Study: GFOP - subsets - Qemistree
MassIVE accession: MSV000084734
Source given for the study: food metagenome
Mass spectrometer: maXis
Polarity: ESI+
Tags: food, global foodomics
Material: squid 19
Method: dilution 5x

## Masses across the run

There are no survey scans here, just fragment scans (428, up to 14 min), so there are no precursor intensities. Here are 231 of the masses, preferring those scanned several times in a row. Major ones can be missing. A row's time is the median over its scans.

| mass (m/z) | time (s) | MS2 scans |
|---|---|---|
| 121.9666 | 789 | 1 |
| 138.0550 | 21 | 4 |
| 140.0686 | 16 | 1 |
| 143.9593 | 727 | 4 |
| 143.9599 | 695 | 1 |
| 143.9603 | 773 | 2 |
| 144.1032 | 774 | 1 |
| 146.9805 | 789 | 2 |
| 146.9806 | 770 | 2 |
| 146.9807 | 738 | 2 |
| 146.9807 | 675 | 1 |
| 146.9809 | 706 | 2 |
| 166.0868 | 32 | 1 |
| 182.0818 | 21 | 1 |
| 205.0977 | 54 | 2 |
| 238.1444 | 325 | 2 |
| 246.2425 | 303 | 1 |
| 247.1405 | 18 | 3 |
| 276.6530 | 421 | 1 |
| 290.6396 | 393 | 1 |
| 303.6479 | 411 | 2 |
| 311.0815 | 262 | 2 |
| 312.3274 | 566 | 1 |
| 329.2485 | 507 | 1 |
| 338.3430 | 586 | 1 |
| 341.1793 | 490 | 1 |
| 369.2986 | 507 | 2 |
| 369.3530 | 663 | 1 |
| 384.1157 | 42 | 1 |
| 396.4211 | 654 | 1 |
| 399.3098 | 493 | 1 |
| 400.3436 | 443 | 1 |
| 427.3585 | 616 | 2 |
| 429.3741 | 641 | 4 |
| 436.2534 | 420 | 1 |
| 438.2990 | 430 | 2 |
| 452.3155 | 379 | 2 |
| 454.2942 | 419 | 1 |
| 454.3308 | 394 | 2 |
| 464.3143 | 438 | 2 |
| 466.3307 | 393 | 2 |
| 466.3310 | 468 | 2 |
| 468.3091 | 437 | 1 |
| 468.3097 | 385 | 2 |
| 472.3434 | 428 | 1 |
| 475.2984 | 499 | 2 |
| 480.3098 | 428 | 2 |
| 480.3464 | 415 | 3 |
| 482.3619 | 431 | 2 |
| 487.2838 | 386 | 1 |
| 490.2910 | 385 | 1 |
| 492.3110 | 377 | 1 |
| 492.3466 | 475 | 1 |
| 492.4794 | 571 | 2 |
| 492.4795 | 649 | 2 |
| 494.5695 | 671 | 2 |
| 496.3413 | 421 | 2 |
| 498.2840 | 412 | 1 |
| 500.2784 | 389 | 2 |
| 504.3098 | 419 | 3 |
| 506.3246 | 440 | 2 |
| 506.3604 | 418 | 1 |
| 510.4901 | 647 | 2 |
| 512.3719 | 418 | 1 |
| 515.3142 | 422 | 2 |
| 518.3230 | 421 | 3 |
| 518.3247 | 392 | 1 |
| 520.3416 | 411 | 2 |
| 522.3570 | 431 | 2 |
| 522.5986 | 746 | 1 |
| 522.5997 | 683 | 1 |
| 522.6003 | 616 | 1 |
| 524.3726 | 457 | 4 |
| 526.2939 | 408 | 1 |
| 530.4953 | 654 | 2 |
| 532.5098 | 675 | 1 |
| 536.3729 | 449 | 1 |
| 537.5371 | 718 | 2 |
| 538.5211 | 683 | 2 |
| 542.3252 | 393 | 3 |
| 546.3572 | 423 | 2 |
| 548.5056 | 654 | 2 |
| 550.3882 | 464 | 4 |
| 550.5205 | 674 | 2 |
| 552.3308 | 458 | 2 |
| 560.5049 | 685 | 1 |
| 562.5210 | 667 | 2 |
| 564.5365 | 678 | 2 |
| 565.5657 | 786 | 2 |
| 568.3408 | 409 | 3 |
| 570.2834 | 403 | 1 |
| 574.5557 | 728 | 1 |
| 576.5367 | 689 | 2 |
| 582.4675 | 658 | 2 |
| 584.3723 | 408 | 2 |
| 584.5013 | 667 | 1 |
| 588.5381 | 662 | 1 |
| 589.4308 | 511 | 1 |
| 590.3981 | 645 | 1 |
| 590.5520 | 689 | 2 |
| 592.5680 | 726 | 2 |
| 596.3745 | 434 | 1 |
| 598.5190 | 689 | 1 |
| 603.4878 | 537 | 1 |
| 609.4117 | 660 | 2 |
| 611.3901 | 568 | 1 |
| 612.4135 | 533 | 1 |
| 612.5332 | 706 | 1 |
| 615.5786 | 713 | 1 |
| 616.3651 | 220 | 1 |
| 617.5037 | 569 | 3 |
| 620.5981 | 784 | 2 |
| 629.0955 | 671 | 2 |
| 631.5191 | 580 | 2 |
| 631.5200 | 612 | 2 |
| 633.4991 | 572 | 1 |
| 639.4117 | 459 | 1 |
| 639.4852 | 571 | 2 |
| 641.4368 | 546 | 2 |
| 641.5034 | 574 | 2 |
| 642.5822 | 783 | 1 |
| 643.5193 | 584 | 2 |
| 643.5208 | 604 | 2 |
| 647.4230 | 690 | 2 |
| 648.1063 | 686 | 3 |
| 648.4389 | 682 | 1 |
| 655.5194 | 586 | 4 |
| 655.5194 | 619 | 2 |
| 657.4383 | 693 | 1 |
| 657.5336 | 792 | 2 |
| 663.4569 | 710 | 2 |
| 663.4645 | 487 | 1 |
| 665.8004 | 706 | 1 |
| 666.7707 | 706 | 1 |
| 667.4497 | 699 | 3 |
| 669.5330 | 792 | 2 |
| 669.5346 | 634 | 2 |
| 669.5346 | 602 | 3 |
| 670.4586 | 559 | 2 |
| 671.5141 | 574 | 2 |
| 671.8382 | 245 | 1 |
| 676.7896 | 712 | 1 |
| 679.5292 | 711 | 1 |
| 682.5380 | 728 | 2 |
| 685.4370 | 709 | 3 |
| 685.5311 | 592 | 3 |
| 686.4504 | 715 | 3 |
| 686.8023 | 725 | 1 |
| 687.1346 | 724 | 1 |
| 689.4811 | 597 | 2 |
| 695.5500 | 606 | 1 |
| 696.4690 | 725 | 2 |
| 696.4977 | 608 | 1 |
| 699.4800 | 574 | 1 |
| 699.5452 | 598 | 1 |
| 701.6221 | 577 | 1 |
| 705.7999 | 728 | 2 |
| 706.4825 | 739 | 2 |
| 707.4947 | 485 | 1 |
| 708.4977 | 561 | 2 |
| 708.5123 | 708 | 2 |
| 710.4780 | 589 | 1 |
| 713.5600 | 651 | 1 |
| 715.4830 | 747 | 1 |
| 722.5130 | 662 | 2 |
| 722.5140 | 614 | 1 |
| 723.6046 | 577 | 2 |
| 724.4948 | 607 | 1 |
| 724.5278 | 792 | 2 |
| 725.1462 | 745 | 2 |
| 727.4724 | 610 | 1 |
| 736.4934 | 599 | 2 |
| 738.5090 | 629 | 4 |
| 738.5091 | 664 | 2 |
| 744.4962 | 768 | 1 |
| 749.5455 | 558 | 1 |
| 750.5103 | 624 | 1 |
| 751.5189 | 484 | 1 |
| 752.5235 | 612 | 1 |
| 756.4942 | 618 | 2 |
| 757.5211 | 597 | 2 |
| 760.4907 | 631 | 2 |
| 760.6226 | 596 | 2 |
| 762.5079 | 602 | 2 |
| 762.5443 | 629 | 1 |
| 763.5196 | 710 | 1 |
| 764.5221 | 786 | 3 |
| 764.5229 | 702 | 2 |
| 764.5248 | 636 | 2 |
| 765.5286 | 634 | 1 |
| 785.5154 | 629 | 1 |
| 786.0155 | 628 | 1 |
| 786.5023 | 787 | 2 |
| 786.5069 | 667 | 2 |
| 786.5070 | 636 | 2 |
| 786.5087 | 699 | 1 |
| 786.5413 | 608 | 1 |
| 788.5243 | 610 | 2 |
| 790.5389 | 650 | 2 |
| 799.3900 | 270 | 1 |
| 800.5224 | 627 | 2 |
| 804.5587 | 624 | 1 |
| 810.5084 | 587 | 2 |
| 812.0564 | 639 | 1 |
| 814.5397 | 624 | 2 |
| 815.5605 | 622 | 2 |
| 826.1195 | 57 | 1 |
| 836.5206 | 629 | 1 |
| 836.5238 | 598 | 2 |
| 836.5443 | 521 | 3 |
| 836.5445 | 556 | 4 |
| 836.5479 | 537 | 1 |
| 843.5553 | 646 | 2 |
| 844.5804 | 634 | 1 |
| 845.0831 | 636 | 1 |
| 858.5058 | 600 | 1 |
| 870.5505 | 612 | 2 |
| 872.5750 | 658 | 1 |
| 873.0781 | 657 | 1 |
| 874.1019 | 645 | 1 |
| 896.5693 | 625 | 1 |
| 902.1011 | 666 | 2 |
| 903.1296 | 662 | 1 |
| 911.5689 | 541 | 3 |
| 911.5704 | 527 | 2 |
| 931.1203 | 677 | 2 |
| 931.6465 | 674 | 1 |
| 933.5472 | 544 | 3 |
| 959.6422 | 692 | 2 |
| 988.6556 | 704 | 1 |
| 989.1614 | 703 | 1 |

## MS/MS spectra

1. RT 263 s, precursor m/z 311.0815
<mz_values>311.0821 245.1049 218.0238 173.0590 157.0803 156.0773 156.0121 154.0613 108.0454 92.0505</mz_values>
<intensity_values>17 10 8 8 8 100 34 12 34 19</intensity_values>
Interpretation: Likely Sulfadimethoxine, COc1cc(NS(=O)(=O)c2ccc(N)cc2)nc(OC)n1 (C12H14N4O4S, [M+H]+). Estimated probability 0.79. Class: Benzene and substituted derivatives.
Possible structures for C12H14N4O4S [M+H]+ (probability):
  Sulfadimethoxine, COc1cc(NS(=O)(=O)c2ccc(N)cc2)nc(OC)n1, p=79%
  sulphamoprine, COc1cc(OC)nc(NS(=O)(=O)c2ccc(N)cc2)n1, p=9%
  Sulfadoxine, COc1ncnc(NS(=O)(=O)c2ccc(N)cc2)c1OC, p=5%
  not listed, p=7%

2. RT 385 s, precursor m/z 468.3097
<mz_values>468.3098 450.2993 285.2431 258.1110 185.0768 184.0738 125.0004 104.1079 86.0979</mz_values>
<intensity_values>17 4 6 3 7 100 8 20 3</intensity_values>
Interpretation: Fragments are those of a lysophosphatidylcholine. Mass fits LPC 14:0, C22H46NO7P, as [M+H]+.

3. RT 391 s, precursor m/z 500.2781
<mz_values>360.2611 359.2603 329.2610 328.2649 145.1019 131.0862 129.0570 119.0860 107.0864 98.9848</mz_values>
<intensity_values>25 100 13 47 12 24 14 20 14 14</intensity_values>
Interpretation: [M+H]+ of LPE 20:5, C25H42NO7P (rule-based lipid annotation).

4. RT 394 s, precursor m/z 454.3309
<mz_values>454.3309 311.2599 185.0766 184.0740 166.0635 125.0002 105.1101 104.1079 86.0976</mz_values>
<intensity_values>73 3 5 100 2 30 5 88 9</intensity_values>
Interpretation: Probably LPC O-14:0, C22H48NO6P, as [M+H]+. Estimated probability 0.80.

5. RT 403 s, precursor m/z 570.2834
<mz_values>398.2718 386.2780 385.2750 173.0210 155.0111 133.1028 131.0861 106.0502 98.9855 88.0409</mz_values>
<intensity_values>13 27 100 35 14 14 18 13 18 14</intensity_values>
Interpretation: [M+H]+ of LPS 22:6, C28H44NO9P; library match, given at the level the spectrum supports. Compound class: lysophosphatidylserine.

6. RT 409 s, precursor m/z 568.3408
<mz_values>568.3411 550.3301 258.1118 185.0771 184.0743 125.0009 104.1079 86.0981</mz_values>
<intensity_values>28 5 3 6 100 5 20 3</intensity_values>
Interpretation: Lipid: LPC 22:6 (C30H50NO7P, [M+H]+).

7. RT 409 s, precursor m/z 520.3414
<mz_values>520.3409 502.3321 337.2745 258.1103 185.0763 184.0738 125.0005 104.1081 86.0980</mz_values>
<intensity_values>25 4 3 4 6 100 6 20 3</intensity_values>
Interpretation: Level 3: LPC 18:2 | C26H50NO7P | [M+H]+.

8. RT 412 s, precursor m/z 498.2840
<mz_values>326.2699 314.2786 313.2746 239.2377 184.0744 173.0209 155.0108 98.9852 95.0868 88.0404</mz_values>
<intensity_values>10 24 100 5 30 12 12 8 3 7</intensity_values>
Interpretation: Probably LPS 16:0, C22H44NO9P, as [M+H]+. Estimated probability 0.75.

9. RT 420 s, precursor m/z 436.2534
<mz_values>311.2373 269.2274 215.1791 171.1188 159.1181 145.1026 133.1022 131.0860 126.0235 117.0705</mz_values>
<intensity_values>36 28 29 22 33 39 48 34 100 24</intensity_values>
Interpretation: FA 22:6 amide of taurine, C24H37NO4S, [M+H]+ (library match). Double-bond position and branching are not determined. (N-acyl amide)

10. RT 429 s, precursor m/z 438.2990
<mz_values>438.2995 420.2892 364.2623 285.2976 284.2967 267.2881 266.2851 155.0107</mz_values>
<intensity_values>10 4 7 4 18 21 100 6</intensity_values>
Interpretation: LPE O-16:1, C21H44NO6P, [M+H]+ (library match). Belongs to ether lysophosphatidylethanolamine.

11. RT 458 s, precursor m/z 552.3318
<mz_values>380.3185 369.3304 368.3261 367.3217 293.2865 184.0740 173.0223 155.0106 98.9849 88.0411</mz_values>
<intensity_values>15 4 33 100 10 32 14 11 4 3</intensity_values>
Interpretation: A weak lead: LPS 20:1, C26H50NO9P, [M+H]+. Estimated probability 0.63.

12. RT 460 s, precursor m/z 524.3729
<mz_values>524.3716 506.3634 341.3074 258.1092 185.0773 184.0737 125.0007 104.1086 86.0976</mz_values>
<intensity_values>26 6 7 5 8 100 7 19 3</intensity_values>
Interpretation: [M+H]+ of LPC 18:0, C26H54NO7P (rule-based lipid annotation).

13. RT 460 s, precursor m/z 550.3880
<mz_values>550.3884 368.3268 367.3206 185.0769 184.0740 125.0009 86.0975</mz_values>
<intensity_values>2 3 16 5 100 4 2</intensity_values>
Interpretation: [M+H]+ of LPC 20:1, C28H56NO7P. Estimated probability 0.97.

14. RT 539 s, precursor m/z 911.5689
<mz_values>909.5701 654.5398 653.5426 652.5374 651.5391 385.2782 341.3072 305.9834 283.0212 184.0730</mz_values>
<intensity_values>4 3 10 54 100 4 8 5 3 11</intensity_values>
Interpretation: A weak lead: PI 40:6, C49H83O13P, [M+H]+. Estimated probability 0.51.

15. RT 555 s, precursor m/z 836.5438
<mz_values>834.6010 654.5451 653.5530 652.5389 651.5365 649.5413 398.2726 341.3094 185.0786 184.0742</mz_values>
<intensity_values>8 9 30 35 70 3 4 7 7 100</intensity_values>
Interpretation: [M+H]+ of PS 40:6, C46H78NO10P (rule-based lipid annotation).

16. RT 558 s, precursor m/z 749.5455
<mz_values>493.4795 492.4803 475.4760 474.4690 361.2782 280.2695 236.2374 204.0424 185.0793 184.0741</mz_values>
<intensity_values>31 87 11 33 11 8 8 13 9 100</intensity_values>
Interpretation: A weak lead: PS O-33:2, C39H74NO9P, [M+NH4]+. Estimated probability 0.59.

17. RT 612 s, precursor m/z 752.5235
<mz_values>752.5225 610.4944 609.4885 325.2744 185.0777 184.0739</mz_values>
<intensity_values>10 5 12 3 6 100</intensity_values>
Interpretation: Fragments are those of a phosphatidylcholine. Mass fits PC 34:5, C42H74NO8P, as [M+H]+.

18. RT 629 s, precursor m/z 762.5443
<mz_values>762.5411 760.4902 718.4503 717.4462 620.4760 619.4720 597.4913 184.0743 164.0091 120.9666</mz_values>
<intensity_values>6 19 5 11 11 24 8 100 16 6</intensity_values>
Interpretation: Lipid: PC O-36:7 (C44H76NO7P, [M+H]+).

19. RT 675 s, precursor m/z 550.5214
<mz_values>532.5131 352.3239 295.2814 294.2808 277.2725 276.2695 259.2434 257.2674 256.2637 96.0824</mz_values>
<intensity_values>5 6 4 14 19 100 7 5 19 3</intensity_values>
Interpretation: A weak lead: Cer 35:2;O2, C35H67NO3, [M+H]+. Estimated probability 0.51.

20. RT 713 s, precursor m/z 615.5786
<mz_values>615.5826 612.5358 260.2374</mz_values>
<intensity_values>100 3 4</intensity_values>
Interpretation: Tentatively CCCCCCCCCCCCCCCCCC(=O)NCCNC(=O)CCCCCCCCCCCCCCCCC or a related isomer (C38H76N2O2, [M+Na]+). Another ion of the same compound would help confirm this. Estimated probability 0.56.

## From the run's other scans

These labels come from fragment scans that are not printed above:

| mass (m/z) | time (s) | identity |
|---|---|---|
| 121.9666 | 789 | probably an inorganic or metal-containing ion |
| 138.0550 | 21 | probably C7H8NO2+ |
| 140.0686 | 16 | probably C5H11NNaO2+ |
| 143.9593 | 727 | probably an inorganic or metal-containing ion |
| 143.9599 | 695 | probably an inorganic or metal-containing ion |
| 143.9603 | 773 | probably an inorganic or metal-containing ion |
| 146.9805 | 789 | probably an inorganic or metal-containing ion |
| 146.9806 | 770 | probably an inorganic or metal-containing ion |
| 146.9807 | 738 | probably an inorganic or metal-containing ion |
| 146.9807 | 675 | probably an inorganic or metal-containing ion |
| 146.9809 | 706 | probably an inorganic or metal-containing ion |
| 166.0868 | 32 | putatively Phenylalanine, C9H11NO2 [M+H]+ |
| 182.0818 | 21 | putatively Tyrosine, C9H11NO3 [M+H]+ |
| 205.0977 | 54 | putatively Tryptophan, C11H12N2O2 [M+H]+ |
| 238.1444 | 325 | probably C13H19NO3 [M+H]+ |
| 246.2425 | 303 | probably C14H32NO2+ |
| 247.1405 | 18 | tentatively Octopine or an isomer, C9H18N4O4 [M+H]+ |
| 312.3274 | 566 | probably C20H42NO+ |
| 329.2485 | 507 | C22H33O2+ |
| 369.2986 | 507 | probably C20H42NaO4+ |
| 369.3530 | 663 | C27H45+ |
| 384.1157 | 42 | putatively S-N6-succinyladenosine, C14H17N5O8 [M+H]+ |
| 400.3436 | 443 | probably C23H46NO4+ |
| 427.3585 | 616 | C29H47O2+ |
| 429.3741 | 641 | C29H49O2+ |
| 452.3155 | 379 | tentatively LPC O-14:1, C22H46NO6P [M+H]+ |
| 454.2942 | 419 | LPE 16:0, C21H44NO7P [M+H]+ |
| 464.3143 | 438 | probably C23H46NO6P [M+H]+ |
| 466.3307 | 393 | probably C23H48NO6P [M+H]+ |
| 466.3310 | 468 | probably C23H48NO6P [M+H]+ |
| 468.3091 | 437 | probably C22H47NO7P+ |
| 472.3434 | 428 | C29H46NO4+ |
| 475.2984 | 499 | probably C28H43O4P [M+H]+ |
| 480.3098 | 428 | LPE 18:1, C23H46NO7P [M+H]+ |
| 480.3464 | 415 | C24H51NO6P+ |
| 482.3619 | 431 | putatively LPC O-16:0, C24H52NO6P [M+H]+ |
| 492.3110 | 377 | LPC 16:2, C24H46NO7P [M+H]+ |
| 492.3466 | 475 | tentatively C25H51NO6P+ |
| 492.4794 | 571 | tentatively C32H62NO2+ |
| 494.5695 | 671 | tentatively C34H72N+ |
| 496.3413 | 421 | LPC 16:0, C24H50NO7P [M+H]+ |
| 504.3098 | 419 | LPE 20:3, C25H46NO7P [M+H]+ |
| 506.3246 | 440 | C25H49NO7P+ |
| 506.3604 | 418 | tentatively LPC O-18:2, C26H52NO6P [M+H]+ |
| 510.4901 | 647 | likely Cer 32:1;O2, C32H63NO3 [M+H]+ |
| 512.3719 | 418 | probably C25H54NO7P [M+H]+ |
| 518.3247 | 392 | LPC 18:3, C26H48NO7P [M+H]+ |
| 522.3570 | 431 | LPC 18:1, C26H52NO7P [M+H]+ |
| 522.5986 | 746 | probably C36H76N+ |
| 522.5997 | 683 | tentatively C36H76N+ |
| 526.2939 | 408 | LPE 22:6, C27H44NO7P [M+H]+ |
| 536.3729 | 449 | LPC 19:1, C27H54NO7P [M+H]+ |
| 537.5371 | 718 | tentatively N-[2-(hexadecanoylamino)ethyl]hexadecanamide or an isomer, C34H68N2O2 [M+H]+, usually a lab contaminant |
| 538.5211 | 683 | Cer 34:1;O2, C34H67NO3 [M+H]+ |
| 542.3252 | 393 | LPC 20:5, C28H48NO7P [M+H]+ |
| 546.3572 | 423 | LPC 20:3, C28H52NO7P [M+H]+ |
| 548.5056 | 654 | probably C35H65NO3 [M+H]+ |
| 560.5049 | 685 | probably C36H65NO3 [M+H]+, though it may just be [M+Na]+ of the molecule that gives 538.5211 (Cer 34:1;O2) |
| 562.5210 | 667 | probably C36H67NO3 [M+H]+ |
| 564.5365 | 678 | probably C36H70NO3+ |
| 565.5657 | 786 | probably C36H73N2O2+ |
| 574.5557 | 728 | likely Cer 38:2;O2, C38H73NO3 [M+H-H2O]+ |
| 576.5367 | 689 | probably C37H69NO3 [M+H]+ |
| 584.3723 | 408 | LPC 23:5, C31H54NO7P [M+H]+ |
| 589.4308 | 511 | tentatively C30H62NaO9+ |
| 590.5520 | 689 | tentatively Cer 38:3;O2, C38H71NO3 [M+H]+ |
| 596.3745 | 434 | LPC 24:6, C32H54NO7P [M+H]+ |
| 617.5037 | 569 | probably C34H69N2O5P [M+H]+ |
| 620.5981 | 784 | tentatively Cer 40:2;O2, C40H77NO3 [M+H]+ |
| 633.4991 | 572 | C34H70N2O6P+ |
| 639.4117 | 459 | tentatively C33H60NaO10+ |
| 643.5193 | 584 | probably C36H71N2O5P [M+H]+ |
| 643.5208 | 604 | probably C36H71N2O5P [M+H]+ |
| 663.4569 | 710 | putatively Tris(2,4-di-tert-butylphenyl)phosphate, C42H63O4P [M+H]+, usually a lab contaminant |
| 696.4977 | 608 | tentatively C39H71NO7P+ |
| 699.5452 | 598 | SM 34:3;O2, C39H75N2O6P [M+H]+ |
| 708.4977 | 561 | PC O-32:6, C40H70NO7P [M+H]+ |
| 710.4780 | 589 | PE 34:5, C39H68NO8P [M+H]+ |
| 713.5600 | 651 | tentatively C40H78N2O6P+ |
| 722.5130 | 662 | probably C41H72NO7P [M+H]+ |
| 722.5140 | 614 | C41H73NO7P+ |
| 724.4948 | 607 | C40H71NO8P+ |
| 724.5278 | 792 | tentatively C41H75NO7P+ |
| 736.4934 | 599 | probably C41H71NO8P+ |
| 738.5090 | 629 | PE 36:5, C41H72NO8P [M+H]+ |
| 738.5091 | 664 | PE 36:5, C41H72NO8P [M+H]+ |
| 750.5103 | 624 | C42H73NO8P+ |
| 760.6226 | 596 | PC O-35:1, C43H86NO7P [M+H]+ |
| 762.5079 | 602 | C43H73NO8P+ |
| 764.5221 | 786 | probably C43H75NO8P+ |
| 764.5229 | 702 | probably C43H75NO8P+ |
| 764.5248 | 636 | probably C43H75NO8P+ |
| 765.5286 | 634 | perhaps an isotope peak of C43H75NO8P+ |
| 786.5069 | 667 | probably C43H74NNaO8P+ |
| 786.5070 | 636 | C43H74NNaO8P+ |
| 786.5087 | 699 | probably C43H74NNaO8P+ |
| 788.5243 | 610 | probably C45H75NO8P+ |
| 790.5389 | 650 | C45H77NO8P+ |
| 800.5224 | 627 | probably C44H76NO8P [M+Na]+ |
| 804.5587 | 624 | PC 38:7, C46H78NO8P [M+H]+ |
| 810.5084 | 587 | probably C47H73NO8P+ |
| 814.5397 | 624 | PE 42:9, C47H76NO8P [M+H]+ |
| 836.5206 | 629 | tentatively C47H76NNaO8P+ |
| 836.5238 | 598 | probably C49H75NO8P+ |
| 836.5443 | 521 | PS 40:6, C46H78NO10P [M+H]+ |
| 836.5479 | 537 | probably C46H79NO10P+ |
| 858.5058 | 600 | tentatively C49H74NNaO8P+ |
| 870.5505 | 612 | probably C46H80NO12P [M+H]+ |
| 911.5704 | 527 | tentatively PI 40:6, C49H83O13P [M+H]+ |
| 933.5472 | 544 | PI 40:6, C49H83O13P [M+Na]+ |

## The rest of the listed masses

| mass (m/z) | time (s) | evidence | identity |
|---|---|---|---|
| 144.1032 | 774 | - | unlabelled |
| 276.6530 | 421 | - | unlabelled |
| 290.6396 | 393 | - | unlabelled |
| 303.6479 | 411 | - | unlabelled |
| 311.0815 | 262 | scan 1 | likely Sulfadimethoxine, C12H14N4O4S [M+H]+, often an added standard |
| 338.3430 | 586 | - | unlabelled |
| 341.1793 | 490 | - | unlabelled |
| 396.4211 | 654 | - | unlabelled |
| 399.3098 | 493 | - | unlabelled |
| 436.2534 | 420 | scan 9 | putatively FA 22:6 amide of taurine, C24H37NO4S [M+H]+ |
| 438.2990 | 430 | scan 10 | putatively LPE O-16:1, C21H44NO6P [M+H]+ |
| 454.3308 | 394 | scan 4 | likely LPC O-14:0, C22H48NO6P [M+H]+ |
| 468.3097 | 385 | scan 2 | LPC 14:0, C22H46NO7P [M+H]+ |
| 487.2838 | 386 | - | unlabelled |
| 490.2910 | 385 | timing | probably [M+Na]+ of the molecule that gives 468.3097 (LPC 14:0) |
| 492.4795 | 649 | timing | probably [M+H-H2O]+ of the molecule that gives 510.4901 (likely Cer 32:1;O2) |
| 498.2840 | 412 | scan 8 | likely LPS 16:0, C22H44NO9P [M+H]+ |
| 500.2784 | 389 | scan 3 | LPE 20:5, C25H42NO7P [M+H]+ |
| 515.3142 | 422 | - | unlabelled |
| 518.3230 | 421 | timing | probably [M+Na]+ of the molecule that gives 496.3413 (LPC 16:0) |
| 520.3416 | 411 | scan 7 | LPC 18:2, C26H50NO7P [M+H]+ |
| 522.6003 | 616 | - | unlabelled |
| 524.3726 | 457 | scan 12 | LPC 18:0, C26H54NO7P [M+H]+ |
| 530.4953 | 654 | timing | probably [M+H-H2O]+ of the molecule that gives 548.5056 (C35H65NO3) |
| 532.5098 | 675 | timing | probably [M+H-H2O]+ of the molecule that gives 550.5205 (tentatively Cer 35:2;O2) |
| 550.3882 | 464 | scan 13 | LPC 20:1, C28H56NO7P [M+H]+ |
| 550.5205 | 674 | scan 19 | tentatively Cer 35:2;O2, C35H67NO3 [M+H]+ |
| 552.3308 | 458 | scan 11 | tentatively LPS 20:1, C26H50NO9P [M+H]+ |
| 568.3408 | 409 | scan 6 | LPC 22:6, C30H50NO7P [M+H]+ |
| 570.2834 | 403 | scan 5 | putatively LPS 22:6, C28H44NO9P [M+H]+ |
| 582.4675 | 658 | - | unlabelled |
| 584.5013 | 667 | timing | probably [M+Na]+ of the molecule that gives 562.5210 (C36H67NO3) |
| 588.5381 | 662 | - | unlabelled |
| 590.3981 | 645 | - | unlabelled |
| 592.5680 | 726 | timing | probably [M+H]+ of the molecule that gives 574.5557 (likely Cer 38:2;O2) |
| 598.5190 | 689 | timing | probably [M+Na]+ of the molecule that gives 576.5367 (C37H69NO3) |
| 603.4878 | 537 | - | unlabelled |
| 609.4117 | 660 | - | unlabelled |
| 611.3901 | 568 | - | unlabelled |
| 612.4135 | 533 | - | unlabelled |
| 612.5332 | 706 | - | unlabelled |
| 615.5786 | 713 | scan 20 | tentatively CCCCCCCCCCCCCCCCCC(=O)NCCNC(=O)CCCCCCCCCCCCCCCCC or an isomer, C38H76N2O2 [M+Na]+, usually a lab contaminant |
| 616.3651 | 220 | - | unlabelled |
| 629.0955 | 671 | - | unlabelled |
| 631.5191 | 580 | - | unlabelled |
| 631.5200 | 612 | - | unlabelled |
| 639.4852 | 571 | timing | probably [M+Na]+ of the molecule that gives 617.5037 (C34H69N2O5P) |
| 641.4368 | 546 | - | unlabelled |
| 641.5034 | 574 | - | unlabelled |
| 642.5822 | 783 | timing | probably [M+Na]+ of the molecule that gives 620.5981 (tentatively Cer 40:2;O2) |
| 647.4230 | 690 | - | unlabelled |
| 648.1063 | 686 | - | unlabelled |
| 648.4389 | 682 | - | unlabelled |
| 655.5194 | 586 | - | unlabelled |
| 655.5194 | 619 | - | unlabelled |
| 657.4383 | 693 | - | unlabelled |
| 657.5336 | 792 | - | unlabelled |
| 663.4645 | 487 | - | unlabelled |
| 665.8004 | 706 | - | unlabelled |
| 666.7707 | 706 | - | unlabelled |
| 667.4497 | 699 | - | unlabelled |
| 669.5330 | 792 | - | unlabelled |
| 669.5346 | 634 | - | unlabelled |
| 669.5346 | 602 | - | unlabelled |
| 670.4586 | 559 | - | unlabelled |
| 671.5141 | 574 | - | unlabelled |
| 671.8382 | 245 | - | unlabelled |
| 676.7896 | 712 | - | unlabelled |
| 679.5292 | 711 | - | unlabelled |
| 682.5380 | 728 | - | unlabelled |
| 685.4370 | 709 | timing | probably [M+Na]+ of the molecule that gives 663.4569 (putatively Tris(2,4-di-tert-butylphenyl)phosphate), usually a lab contaminant |
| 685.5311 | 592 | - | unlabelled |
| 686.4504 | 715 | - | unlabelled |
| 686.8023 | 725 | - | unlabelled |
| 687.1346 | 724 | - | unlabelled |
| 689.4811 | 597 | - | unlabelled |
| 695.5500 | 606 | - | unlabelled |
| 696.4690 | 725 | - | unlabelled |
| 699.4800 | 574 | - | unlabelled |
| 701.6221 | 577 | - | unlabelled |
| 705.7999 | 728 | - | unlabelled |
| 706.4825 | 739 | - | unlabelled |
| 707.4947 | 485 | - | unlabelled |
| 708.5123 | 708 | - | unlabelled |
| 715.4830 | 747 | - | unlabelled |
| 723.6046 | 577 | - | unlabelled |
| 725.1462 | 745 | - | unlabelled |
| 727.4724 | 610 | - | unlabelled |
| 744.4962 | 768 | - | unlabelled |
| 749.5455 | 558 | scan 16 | tentatively PS O-33:2, C39H74NO9P [M+NH4]+ |
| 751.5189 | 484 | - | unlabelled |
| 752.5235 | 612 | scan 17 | PC 34:5, C42H74NO8P [M+H]+ |
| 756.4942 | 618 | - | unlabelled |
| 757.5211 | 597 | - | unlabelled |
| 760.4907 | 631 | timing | probably [M+Na]+ of the molecule that gives 738.5090 (PE 36:5) |
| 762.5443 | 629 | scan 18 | PC O-36:7, C44H76NO7P [M+H]+ |
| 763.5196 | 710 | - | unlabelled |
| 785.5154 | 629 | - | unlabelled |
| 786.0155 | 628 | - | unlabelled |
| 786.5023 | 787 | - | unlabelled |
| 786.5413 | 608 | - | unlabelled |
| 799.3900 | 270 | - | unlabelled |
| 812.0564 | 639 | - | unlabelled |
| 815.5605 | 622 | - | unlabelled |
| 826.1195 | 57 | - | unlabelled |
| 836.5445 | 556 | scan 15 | PS 40:6, C46H78NO10P [M+H]+ |
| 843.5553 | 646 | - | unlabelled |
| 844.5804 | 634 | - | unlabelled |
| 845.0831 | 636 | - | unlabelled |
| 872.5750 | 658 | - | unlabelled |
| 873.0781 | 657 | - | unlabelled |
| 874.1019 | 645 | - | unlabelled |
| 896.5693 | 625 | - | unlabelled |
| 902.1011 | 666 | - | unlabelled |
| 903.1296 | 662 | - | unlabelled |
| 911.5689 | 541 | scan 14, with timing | probably [M+H]+ of the molecule that gives 933.5472 (PI 40:6) |
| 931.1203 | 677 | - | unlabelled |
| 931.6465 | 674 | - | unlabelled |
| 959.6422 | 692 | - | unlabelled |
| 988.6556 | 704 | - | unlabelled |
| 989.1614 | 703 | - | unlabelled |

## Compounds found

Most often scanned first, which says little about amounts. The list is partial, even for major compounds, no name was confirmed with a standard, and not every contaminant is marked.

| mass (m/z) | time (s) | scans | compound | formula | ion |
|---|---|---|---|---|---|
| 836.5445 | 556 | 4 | PS 40:6 | C46H78NO10P | [M+H]+ |
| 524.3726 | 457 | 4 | LPC 18:0 | C26H54NO7P | [M+H]+ |
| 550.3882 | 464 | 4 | LPC 20:1 | C28H56NO7P | [M+H]+ |
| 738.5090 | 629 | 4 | PE 36:5 | C41H72NO8P | [M+H]+ |
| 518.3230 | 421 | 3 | LPC 16:0 | C24H50NO7P | probably [M+Na]+ |
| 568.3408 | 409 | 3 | LPC 22:6 | C30H50NO7P | [M+H]+ |
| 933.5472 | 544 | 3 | PI 40:6 | C49H83O13P | [M+Na]+ |
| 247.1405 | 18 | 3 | tentatively Octopine or an isomer | C9H18N4O4 | [M+H]+ |
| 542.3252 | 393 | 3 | LPC 20:5 | C28H48NO7P | [M+H]+ |
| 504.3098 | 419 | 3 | LPE 20:3 | C25H46NO7P | [M+H]+ |
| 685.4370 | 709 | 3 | putatively Tris(2,4-di-tert-butylphenyl)phosphate, usually a lab contaminant | C42H63O4P | probably [M+Na]+ |
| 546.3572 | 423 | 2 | LPC 20:3 | C28H52NO7P | [M+H]+ |
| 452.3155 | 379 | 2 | tentatively LPC O-14:1 | C22H46NO6P | [M+H]+ |
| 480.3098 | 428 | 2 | LPE 18:1 | C23H46NO7P | [M+H]+ |
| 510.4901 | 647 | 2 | likely Cer 32:1;O2 | C32H63NO3 | [M+H]+ |
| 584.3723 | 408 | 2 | LPC 23:5 | C31H54NO7P | [M+H]+ |
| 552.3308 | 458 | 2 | tentatively LPS 20:1 | C26H50NO9P | [M+H]+ |
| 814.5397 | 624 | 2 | PE 42:9 | C47H76NO8P | [M+H]+ |
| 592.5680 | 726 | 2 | likely Cer 38:2;O2 | C38H73NO3 | probably [M+H]+ |
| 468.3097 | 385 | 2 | LPC 14:0 | C22H46NO7P | [M+H]+ |
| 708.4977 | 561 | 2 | PC O-32:6 | C40H70NO7P | [M+H]+ |
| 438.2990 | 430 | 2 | putatively LPE O-16:1 | C21H44NO6P | [M+H]+ |
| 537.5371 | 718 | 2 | tentatively N-[2-(hexadecanoylamino)ethyl]hexadecanamide or an isomer, usually a lab contaminant | C34H68N2O2 | [M+H]+ |
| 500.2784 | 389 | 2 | LPE 20:5 | C25H42NO7P | [M+H]+ |
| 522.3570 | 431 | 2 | LPC 18:1 | C26H52NO7P | [M+H]+ |
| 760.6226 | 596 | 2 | PC O-35:1 | C43H86NO7P | [M+H]+ |
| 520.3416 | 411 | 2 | LPC 18:2 | C26H50NO7P | [M+H]+ |
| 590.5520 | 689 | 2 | tentatively Cer 38:3;O2 | C38H71NO3 | [M+H]+ |
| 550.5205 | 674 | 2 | tentatively Cer 35:2;O2 | C35H67NO3 | [M+H]+ |
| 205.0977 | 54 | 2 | putatively Tryptophan | C11H12N2O2 | [M+H]+ |
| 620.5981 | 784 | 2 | tentatively Cer 40:2;O2 | C40H77NO3 | [M+H]+ |
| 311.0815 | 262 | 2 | likely Sulfadimethoxine, often an added standard | C12H14N4O4S | [M+H]+ |
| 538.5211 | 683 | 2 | Cer 34:1;O2 | C34H67NO3 | [M+H]+ |
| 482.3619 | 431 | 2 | putatively LPC O-16:0 | C24H52NO6P | [M+H]+ |
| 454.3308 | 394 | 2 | likely LPC O-14:0 | C22H48NO6P | [M+H]+ |
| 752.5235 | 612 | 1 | PC 34:5 | C42H74NO8P | [M+H]+ |
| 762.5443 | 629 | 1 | PC O-36:7 | C44H76NO7P | [M+H]+ |
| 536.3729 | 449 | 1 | LPC 19:1 | C27H54NO7P | [M+H]+ |
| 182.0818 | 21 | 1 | putatively Tyrosine | C9H11NO3 | [M+H]+ |
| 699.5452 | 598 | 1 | SM 34:3;O2 | C39H75N2O6P | [M+H]+ |
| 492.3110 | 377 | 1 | LPC 16:2 | C24H46NO7P | [M+H]+ |
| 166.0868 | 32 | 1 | putatively Phenylalanine | C9H11NO2 | [M+H]+ |
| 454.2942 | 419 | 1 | LPE 16:0 | C21H44NO7P | [M+H]+ |
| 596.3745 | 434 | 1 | LPC 24:6 | C32H54NO7P | [M+H]+ |
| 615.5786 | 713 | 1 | tentatively CCCCCCCCCCCCCCCCCC(=O)NCCNC(=O)CCCCCCCCCCCCCCCCC or an isomer, usually a lab contaminant | C38H76N2O2 | [M+Na]+ |
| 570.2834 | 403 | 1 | putatively LPS 22:6 | C28H44NO9P | [M+H]+ |
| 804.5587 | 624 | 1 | PC 38:7 | C46H78NO8P | [M+H]+ |
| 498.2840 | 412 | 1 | likely LPS 16:0 | C22H44NO9P | [M+H]+ |
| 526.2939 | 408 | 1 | LPE 22:6 | C27H44NO7P | [M+H]+ |
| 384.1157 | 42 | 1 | putatively S-N6-succinyladenosine | C14H17N5O8 | [M+H]+ |
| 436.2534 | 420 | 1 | putatively FA 22:6 amide of taurine | C24H37NO4S | [M+H]+ |
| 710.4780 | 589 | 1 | PE 34:5 | C39H68NO8P | [M+H]+ |
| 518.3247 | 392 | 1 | LPC 18:3 | C26H48NO7P | [M+H]+ |
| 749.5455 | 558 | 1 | tentatively PS O-33:2 | C39H74NO9P | [M+NH4]+ |
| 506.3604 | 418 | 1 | tentatively LPC O-18:2 | C26H52NO6P | [M+H]+ |